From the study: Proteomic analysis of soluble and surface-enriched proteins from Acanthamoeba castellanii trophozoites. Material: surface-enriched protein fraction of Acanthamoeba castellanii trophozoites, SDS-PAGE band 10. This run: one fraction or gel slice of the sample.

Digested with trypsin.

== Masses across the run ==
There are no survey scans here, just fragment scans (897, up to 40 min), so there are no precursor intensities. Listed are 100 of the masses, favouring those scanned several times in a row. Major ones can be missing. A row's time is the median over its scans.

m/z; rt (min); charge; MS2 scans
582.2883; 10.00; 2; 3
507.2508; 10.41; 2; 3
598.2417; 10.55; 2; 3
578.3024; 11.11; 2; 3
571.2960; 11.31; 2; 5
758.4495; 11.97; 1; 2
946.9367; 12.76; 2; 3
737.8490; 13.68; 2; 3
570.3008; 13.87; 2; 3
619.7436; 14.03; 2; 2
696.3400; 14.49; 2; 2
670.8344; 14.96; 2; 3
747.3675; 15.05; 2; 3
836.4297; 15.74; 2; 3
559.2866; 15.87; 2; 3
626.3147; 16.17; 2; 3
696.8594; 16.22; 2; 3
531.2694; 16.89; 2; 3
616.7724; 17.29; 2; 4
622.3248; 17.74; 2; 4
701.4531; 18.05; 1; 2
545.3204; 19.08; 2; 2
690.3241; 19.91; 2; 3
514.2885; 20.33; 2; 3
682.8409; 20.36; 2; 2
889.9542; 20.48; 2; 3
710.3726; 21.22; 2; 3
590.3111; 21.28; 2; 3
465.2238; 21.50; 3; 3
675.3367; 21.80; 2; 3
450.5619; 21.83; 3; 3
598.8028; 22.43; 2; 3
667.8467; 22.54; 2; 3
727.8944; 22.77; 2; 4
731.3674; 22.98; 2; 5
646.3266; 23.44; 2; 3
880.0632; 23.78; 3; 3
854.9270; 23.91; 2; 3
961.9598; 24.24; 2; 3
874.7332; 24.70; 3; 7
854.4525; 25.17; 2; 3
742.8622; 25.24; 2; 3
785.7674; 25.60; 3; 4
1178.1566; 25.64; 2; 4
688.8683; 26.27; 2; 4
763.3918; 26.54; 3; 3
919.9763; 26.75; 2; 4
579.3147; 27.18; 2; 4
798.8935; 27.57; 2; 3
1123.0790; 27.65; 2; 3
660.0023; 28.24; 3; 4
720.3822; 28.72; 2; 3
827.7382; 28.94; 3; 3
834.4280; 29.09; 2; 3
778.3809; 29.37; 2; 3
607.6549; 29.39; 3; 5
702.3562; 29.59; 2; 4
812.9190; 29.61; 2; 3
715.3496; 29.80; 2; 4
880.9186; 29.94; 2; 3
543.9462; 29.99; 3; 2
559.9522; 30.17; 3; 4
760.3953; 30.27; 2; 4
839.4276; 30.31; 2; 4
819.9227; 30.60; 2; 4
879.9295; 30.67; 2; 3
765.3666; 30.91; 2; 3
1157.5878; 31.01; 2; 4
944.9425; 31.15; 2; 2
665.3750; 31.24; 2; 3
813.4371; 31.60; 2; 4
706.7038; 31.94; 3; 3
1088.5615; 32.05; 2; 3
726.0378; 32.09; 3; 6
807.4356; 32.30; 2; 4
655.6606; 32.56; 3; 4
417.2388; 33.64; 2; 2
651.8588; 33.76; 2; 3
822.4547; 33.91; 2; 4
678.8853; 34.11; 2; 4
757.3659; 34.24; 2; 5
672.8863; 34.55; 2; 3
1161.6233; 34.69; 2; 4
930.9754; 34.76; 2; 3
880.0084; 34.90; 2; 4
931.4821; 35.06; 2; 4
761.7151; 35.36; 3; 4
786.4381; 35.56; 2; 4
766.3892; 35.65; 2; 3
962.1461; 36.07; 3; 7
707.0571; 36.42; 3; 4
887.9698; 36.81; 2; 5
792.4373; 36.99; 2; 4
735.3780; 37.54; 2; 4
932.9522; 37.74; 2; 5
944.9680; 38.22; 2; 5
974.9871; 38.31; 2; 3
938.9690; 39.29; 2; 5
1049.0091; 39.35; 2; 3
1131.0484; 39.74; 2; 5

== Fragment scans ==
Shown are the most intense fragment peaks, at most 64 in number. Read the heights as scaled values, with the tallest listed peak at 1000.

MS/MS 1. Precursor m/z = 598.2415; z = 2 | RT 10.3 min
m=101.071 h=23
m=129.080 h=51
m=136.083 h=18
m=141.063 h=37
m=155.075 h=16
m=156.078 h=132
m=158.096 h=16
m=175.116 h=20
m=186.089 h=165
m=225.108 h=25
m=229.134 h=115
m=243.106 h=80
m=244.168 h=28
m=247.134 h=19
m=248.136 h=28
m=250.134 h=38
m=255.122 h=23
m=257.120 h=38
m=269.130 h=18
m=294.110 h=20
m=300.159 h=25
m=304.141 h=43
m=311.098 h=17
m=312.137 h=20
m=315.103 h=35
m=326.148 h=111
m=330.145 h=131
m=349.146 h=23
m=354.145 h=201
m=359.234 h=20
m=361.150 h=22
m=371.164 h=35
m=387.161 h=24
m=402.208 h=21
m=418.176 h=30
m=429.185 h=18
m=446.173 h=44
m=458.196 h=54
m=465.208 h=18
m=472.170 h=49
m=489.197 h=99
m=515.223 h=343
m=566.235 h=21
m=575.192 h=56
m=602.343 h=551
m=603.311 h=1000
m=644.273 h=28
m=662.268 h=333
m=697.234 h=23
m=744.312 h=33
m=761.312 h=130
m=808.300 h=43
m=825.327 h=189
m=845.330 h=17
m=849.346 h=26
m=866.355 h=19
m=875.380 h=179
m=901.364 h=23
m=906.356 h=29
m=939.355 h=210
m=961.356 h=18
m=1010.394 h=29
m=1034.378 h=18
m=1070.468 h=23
Call: AGGANYM(ox)GQSSH - near certain, 99%
Fragment matches: y1+ (156.078), y2+ (243.106), y3+ (330.145), y4+ (458.196), y5+ (515.223), y6+ (662.268), y7+ (825.327), y8+ (939.355), y9+ (1010.394), b3+ (186.089), b4+ (257.120), b5+ (371.164), b9+ (866.355), y7-NH3+ (808.300), b5-NH3+ (354.145), a2+ (101.071)

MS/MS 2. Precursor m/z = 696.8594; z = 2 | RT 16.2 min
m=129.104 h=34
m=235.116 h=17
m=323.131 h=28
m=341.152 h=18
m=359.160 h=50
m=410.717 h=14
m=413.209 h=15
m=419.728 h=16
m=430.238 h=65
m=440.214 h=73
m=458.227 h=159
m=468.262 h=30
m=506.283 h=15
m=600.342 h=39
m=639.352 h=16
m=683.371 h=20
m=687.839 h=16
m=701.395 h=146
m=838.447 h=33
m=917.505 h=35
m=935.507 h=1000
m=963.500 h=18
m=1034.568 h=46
Call: DDKVPHTGLPGTR - near certain, 99%
Fragment matches: y4+ (430.238), y6+ (600.342), y7+ (701.395), y8+ (838.447), y8++ (419.728), y9+ (935.507), y9++ (468.262), y10+ (1034.568), y12++ (639.352), b3+ (359.160), b4+ (458.227), b9+ (963.500), y4-NH3+ (413.209), y7-H2O+ (683.371), y8-H2O++ (410.717), y9-H2O+ (917.505), b3-H2O+ (341.152), b4-H2O+ (440.214)

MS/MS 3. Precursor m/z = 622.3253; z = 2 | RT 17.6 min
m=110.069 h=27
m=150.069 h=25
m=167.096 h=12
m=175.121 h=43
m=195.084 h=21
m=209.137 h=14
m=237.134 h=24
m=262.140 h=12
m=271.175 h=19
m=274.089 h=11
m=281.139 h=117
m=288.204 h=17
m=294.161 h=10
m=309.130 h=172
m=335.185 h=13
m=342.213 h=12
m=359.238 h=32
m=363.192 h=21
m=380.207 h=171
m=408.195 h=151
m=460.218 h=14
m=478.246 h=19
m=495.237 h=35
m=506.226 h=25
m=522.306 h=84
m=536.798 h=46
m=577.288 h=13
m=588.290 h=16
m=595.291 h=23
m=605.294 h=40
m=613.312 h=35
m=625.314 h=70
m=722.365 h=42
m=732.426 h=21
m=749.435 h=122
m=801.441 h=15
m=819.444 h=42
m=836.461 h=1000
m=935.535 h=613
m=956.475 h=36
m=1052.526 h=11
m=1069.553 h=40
Call: GGGHVSQVYAIR - near certain, 99%
Fragment matches: y1+ (175.121), y2+ (288.204), y3+ (359.238), y4+ (522.306), y6+ (749.435), y7+ (836.461), y8+ (935.535), y9++ (536.798), b4+ (309.130), b5+ (408.195), b6+ (495.237), b8+ (722.365), b10+ (956.475), b11+ (1069.553), y2-NH3+ (271.175), y3-NH3+ (342.213), y7-NH3+ (819.444), b11-NH3+ (1052.526), a4+ (281.139), a5+ (380.207), internal HV (237.134), Imm-H (110.069)

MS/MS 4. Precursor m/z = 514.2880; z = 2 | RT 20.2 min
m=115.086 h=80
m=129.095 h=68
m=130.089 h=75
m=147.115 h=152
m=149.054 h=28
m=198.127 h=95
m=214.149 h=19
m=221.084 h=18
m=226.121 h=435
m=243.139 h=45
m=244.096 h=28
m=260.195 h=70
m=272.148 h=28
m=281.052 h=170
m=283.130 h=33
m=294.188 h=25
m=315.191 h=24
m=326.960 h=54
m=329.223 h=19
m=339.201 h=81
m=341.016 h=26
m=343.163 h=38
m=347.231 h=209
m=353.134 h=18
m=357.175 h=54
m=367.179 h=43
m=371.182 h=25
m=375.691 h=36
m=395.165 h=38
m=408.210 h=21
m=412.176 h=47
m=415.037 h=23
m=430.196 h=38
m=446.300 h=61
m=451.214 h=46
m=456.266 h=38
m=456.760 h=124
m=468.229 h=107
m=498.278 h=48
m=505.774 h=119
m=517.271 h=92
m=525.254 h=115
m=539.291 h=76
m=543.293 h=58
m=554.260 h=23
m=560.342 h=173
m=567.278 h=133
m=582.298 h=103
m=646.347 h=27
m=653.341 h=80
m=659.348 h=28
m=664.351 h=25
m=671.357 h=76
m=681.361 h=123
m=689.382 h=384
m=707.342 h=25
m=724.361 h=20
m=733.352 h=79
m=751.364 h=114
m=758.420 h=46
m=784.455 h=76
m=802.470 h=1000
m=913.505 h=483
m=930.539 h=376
Call: PQIENVTVK - near certain, 99%
Fragment matches: y1+ (147.115), y3+ (347.231), y4+ (446.300), y5+ (560.342), y6+ (689.382), y7+ (802.470), y8+ (930.539), b2+ (226.121), b3+ (339.201), b5+ (582.298), b6+ (681.361), y1-NH3+ (130.089), y3-H2O+ (329.223), y7-H2O+ (784.455), y8-NH3+ (913.505), y8-H2O++ (456.760), b4-NH3+ (451.214), a2+ (198.127), parent-NH3++ (505.774), internal EN (244.096), internal ENV (343.163)

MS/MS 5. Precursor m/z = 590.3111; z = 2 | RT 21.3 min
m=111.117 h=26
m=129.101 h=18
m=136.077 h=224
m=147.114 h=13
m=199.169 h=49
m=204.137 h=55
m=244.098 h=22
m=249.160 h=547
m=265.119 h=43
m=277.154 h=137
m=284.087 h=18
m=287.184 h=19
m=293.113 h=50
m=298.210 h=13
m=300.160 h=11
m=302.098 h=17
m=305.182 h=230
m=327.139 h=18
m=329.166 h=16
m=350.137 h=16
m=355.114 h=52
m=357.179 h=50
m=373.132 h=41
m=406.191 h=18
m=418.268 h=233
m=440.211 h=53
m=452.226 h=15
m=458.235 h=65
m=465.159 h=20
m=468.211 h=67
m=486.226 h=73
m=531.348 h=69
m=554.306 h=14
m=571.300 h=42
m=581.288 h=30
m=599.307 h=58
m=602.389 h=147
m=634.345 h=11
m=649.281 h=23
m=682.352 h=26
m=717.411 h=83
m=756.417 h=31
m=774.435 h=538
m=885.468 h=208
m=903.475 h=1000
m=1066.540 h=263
Call: LYEGDAILTGK - near certain, 99%
Fragment matches: y1+ (147.114), y2+ (204.137), y3+ (305.182), y4+ (418.268), y5+ (531.348), y6+ (602.389), y7+ (717.411), y8+ (774.435), y9+ (903.475), y10+ (1066.540), b2+ (277.154), b3+ (406.191), b6+ (649.281), y1-H2O+ (129.101), y8-H2O+ (756.417), y9-H2O+ (885.468), a2+ (249.160), internal YE-CO (265.119), internal EGD-H2O (284.087), internal YE (293.113), internal AIL (298.210), internal EGD (302.098), internal YEG (350.137), internal GDAI (357.179), internal EGDA (373.132), internal YEGD (465.159), Imm-Y (136.077)

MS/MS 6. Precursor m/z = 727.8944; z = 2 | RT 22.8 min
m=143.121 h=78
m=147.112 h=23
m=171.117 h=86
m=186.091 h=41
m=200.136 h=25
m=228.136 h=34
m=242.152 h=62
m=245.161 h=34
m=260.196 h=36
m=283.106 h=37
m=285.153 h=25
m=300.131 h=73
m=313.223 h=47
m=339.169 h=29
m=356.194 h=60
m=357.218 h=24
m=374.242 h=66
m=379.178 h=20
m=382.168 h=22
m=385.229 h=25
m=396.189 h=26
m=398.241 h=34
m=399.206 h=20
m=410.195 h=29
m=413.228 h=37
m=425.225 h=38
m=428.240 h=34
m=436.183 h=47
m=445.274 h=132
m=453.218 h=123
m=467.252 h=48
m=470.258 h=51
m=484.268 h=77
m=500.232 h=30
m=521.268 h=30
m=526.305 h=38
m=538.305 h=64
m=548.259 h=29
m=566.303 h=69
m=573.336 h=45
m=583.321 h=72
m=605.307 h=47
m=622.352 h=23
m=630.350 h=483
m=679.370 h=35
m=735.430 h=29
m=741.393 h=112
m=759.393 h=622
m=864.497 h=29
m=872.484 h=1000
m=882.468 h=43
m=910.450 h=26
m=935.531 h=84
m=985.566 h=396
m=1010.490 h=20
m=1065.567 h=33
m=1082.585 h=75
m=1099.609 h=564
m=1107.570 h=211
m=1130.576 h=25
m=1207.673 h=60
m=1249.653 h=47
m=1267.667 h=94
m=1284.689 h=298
Call: AVGQNLLEGQANLK - near certain, 99%
Fragment matches: y1+ (147.112), y2+ (260.196), y3+ (374.242), y4+ (445.274), y5+ (573.336), y6+ (630.350), y7+ (759.393), y8+ (872.484), y9+ (985.566), y10+ (1099.609), y12+ (1284.689), b3+ (228.136), b4+ (356.194), b6+ (583.321), b9+ (882.468), y3-NH3+ (357.218), y7-H2O+ (741.393), y8-NH3++ (428.240), y10-NH3+ (1082.585), y12-NH3+ (1267.667), b4-NH3+ (339.169), b5-NH3+ (453.218), b6-NH3+ (566.303), b7-NH3+ (679.370), a3+ (200.136), internal VGQ (285.153), internal GQN (300.131), internal NLLE (470.258)

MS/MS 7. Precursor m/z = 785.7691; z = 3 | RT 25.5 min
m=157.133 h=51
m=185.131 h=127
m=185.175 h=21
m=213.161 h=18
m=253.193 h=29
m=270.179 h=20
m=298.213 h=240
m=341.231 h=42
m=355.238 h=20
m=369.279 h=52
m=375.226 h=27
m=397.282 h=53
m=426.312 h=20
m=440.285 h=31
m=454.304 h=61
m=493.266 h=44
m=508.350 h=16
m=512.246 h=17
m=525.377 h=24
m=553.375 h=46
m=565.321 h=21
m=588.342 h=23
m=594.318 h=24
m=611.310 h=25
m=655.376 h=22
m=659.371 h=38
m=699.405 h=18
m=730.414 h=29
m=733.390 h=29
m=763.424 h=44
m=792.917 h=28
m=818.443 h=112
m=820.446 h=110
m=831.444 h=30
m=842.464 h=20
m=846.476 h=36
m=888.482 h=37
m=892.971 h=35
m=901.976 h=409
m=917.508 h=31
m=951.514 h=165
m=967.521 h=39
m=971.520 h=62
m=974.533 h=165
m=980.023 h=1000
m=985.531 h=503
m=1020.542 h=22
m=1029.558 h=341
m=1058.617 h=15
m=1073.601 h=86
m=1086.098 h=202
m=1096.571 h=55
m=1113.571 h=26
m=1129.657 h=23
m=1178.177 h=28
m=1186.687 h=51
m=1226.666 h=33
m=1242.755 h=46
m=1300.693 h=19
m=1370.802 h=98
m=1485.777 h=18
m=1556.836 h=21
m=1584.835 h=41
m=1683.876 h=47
Call: AILIGVYNE(me)K(me)IQPGTAANVVEK - likely, 80%
Fragment matches: y3+ (375.226), y5+ (588.342), y6+ (659.371), y7+ (730.414), y8+ (831.444), y9+ (888.482), y10+ (985.531), y10++ (493.266), y11+ (1113.571), y12+ (1226.666), y19++ (1029.558), y20++ (1086.098), b2+ (185.131), b3+ (298.213), b10+ (1129.657), b11+ (1242.755), b12+ (1370.802), y10-H2O+ (967.521), y11-NH3+ (1096.571), y19-H2O++ (1020.542), a2+ (157.133), internal IGV (270.179), internal ILIG (397.282), internal PGTAAN (512.246)

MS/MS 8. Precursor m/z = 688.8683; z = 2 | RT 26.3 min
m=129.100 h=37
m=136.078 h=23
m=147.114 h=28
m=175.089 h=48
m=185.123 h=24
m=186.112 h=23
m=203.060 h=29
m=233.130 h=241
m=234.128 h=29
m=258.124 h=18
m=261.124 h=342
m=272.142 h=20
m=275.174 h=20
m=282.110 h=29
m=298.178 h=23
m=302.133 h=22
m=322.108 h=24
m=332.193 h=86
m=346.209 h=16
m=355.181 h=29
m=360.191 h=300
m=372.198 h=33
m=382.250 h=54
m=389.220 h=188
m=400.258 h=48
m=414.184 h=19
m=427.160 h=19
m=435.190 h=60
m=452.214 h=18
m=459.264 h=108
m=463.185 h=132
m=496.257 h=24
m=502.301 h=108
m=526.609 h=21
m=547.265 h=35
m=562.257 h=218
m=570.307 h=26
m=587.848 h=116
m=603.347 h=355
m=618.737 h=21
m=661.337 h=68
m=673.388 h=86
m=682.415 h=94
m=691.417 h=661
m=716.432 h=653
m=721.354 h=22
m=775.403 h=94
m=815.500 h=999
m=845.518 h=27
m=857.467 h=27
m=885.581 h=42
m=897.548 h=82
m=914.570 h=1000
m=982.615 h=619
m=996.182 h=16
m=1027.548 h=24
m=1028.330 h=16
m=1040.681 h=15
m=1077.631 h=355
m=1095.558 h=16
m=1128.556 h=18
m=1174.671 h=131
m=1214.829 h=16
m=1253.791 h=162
Call: SDPYVVLTIGGQK - near certain, 99%
Fragment matches: y1+ (147.114), y2+ (275.174), y3+ (332.193), y4+ (389.220), y5+ (502.301), y6+ (603.347), y7+ (716.432), y8+ (815.500), y9+ (914.570), y10+ (1077.631), y11+ (1174.671), y11++ (587.848), b4+ (463.185), b5+ (562.257), y9-NH3+ (897.548), b3-H2O+ (282.110), b10-H2O+ (1027.548), a4+ (435.190), internal PY-CO (233.130), internal PY (261.124), internal PYV (360.191), internal PYVV (459.264), Imm-Y (136.078)

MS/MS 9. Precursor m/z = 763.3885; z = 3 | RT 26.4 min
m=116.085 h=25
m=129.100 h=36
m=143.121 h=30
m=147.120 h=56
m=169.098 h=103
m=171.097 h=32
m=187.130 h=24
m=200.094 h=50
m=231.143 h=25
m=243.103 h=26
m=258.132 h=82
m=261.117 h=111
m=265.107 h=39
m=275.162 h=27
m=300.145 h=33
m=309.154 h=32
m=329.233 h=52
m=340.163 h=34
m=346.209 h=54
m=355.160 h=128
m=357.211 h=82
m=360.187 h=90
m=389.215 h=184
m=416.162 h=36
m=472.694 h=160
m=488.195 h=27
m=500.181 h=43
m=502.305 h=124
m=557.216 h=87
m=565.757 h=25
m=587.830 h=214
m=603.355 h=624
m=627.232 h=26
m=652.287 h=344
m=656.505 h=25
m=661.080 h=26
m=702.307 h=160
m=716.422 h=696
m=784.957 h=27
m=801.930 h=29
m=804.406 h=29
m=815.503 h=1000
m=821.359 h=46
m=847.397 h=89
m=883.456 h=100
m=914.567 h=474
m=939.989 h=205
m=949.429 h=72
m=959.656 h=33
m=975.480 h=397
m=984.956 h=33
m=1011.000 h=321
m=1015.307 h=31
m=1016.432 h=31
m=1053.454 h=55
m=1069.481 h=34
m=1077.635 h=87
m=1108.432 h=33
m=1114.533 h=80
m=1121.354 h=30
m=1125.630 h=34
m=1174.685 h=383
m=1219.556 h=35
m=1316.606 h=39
Compared with scan 8, this peptide measures about 911.42 Da heavier. Shared peaks include scan 8's y4+, y5+, y6+, y7+, y8+, y9+, y10+ and y11+.
Call: GIPAADSN(deam)GKSDPYVVLTIGGQK - very likely, 85%
Fragment matches: y4+ (389.215), y5+ (502.305), y6+ (603.355), y7+ (716.422), y8+ (815.503), y9+ (914.567), y10+ (1077.635), y11+ (1174.685), y18++ (939.989), y19++ (975.480), y20++ (1011.000), a2+ (143.121), internal PA (169.098), internal PAAD (355.160)

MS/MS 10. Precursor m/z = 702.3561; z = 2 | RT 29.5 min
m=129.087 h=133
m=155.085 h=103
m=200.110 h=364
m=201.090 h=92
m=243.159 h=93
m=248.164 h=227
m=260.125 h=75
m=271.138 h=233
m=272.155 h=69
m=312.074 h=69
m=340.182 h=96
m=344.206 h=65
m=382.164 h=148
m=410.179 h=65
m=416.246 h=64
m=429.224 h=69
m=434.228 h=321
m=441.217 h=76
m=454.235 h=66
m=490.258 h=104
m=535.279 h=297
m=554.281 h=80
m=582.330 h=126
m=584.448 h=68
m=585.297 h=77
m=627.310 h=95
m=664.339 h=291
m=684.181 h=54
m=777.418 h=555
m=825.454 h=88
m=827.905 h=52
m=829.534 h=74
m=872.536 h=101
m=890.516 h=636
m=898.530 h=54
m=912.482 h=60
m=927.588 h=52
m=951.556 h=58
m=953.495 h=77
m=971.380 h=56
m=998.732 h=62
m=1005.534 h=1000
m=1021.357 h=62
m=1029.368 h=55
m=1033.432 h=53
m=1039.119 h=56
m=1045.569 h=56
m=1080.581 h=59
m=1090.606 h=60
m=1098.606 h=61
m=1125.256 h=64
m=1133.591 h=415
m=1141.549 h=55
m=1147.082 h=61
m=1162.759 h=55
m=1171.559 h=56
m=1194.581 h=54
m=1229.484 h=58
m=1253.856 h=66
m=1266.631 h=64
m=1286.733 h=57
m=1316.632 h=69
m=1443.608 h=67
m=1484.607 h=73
Call: GAAAQDLLETWTK - near certain, 98%
Fragment matches: y2+ (248.164), y4+ (535.279), y5+ (664.339), y6+ (777.418), y7+ (890.516), y8+ (1005.534), y9+ (1133.591), b4+ (271.138), b7+ (627.310)

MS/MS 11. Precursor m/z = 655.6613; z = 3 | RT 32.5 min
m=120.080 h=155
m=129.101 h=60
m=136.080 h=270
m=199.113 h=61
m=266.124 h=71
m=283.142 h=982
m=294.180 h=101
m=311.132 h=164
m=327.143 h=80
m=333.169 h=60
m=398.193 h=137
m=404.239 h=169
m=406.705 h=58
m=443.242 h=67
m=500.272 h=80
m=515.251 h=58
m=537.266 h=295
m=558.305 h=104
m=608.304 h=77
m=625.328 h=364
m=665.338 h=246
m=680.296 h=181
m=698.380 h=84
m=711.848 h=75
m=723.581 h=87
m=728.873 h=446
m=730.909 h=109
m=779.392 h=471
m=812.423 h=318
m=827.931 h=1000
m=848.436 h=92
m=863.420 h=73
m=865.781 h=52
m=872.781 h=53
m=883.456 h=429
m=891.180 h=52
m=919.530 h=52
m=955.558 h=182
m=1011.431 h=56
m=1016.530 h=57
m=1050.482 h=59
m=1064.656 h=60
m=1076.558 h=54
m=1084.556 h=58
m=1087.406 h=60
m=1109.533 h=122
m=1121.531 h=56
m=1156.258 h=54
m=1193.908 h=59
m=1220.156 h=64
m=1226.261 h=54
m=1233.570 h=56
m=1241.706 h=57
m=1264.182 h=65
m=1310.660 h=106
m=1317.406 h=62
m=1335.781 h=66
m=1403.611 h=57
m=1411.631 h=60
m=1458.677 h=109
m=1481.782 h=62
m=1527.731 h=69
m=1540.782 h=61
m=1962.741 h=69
Call: YFPTQALNFAFKDQFK - very likely, 90%
Fragment matches: y2+ (294.180), y4+ (537.266), y6+ (812.423), y7+ (883.456), y12++ (728.873), y13++ (779.392), y14++ (827.931), b2+ (311.132), y1-H2O+ (129.101), y11-H2O+ (1310.660), y13-NH3+ (1540.782), a2+ (283.142), internal PTQALN (625.328), Imm-F (120.080)

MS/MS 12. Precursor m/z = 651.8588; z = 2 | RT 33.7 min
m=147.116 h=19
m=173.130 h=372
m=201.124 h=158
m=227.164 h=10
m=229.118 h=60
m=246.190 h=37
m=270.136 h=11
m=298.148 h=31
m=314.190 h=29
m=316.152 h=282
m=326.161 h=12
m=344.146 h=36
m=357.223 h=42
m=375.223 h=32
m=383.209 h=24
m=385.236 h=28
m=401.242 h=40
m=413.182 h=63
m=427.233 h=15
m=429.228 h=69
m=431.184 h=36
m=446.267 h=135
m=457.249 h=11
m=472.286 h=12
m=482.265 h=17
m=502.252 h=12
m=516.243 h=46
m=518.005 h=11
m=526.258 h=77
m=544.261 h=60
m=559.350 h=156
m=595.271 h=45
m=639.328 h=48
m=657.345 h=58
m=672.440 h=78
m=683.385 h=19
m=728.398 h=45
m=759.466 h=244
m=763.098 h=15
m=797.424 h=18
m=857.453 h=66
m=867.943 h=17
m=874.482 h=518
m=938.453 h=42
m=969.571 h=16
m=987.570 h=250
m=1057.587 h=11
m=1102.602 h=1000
Call: SLDLDSIIAEVK - near certain, 99%
Fragment matches: y3+ (375.223), y4+ (446.267), y5+ (559.350), y6+ (672.440), y7+ (759.466), y8+ (874.482), y9+ (987.570), y10+ (1102.602), b2+ (201.124), b3+ (316.152), b4+ (429.228), b5+ (544.261), b8+ (857.453), y9-H2O+ (969.571), b5-H2O+ (526.258), a2+ (173.130), a4+ (401.242), internal LD (229.118), internal DLD (344.146)

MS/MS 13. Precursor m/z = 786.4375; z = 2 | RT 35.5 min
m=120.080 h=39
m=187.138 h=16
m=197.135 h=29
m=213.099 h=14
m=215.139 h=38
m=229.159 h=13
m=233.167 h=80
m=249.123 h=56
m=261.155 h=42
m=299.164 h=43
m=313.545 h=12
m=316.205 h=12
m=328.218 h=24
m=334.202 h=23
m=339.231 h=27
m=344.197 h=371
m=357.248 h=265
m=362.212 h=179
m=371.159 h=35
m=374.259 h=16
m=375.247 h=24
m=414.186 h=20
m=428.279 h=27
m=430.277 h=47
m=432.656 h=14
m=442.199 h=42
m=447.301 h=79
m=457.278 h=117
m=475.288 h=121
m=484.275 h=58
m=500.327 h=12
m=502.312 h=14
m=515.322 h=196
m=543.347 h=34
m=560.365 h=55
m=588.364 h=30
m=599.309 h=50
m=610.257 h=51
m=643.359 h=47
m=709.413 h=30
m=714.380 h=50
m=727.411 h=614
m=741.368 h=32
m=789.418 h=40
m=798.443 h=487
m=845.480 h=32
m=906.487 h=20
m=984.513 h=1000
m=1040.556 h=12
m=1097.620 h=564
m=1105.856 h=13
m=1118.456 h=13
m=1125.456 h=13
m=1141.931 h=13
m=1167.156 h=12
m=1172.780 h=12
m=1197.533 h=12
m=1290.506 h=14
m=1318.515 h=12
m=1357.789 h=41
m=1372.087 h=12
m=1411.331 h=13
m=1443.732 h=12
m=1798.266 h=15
Call: ITFILWAPDSAPIK - near certain, 99%
Fragment matches: y3+ (357.248), y4+ (428.279), y5+ (515.322), y7+ (727.411), y8+ (798.443), y9+ (984.513), y10+ (1097.620), b2+ (215.139), b3+ (362.212), b4+ (475.288), b5+ (588.364), b7+ (845.480), b3-H2O+ (344.197), b4-H2O+ (457.278), internal TF (249.123), Imm-F (120.080)

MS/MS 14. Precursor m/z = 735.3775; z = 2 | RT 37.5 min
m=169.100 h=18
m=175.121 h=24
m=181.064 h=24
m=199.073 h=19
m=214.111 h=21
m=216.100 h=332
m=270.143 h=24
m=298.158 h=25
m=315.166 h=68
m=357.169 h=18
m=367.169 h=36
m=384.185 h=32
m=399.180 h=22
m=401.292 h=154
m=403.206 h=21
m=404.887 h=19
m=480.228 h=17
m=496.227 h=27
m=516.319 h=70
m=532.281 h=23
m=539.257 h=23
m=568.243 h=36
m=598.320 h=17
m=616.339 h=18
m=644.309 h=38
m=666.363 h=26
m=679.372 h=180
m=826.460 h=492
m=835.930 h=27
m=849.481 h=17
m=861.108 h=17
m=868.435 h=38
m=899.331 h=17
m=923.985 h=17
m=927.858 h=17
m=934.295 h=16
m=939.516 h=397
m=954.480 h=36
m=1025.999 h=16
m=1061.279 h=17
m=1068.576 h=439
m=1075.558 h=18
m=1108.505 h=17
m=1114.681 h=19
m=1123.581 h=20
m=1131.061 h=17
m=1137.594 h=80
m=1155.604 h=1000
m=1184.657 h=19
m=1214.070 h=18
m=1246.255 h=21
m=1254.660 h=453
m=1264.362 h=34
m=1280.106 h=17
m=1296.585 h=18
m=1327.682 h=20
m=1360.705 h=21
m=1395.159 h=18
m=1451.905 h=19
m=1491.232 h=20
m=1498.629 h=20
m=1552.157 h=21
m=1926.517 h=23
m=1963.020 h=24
Call: TNVSEIFYDLIR - near certain, 99%
Fragment matches: y1+ (175.121), y3+ (401.292), y4+ (516.319), y5+ (679.372), y6+ (826.460), y7+ (939.516), y8+ (1068.576), y9+ (1155.604), y10+ (1254.660), b2+ (216.100), b3+ (315.166), y9-H2O+ (1137.594), b2-NH3+ (199.073), b4-H2O+ (384.185)

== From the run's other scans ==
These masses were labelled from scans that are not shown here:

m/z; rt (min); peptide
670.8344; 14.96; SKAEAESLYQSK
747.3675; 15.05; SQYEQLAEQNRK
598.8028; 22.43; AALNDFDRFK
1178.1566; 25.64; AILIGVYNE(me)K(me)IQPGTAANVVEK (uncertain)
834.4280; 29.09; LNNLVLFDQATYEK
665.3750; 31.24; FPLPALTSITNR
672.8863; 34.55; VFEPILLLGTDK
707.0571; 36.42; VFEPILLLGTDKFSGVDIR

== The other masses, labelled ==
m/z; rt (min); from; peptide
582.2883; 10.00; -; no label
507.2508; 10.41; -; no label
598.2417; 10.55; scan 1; AGGANYM(ox)GQSSH
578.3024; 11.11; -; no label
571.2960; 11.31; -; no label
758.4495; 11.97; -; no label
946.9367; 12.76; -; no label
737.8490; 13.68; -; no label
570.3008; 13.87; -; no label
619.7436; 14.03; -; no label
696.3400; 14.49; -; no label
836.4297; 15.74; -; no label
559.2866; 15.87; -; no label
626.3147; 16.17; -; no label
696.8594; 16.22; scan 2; DDKVPHTGLPGTR
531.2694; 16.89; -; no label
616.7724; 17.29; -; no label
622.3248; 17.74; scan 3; GGGHVSQVYAIR
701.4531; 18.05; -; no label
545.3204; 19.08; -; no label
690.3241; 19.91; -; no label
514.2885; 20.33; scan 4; PQIENVTVK
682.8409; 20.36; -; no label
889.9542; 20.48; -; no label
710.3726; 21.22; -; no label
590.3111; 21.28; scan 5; LYEGDAILTGK
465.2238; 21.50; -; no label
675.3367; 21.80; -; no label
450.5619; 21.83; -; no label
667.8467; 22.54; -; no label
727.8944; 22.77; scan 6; AVGQNLLEGQANLK
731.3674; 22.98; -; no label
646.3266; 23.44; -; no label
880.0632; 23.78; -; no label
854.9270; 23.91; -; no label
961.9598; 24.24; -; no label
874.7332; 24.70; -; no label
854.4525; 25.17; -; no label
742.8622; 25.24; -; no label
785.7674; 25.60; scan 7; AILIGVYNE(me)K(me)IQPGTAANVVEK (uncertain)
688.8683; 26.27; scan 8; SDPYVVLTIGGQK
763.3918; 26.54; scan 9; GIPAADSN(deam)GKSDPYVVLTIGGQK
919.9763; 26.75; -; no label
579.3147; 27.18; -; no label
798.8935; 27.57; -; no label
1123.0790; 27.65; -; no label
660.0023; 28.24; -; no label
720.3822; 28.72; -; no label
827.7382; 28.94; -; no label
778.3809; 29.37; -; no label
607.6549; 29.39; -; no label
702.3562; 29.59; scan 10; GAAAQDLLETWTK
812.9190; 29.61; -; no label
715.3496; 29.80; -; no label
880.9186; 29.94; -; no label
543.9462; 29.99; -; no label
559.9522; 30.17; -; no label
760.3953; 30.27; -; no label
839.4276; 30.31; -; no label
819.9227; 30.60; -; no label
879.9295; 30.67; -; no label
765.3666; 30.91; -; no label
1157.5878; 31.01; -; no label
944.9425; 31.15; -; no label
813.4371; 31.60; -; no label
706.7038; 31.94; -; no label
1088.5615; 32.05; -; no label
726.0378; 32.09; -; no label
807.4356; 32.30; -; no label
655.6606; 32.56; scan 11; YFPTQALNFAFKDQFK
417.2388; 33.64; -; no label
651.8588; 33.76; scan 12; SLDLDSIIAEVK
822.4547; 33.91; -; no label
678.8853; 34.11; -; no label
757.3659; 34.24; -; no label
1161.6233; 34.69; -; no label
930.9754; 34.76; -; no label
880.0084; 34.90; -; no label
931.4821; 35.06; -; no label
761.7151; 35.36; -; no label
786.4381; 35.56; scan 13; ITFILWAPDSAPIK
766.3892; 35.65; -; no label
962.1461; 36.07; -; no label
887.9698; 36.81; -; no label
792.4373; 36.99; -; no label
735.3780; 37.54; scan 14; TNVSEIFYDLIR
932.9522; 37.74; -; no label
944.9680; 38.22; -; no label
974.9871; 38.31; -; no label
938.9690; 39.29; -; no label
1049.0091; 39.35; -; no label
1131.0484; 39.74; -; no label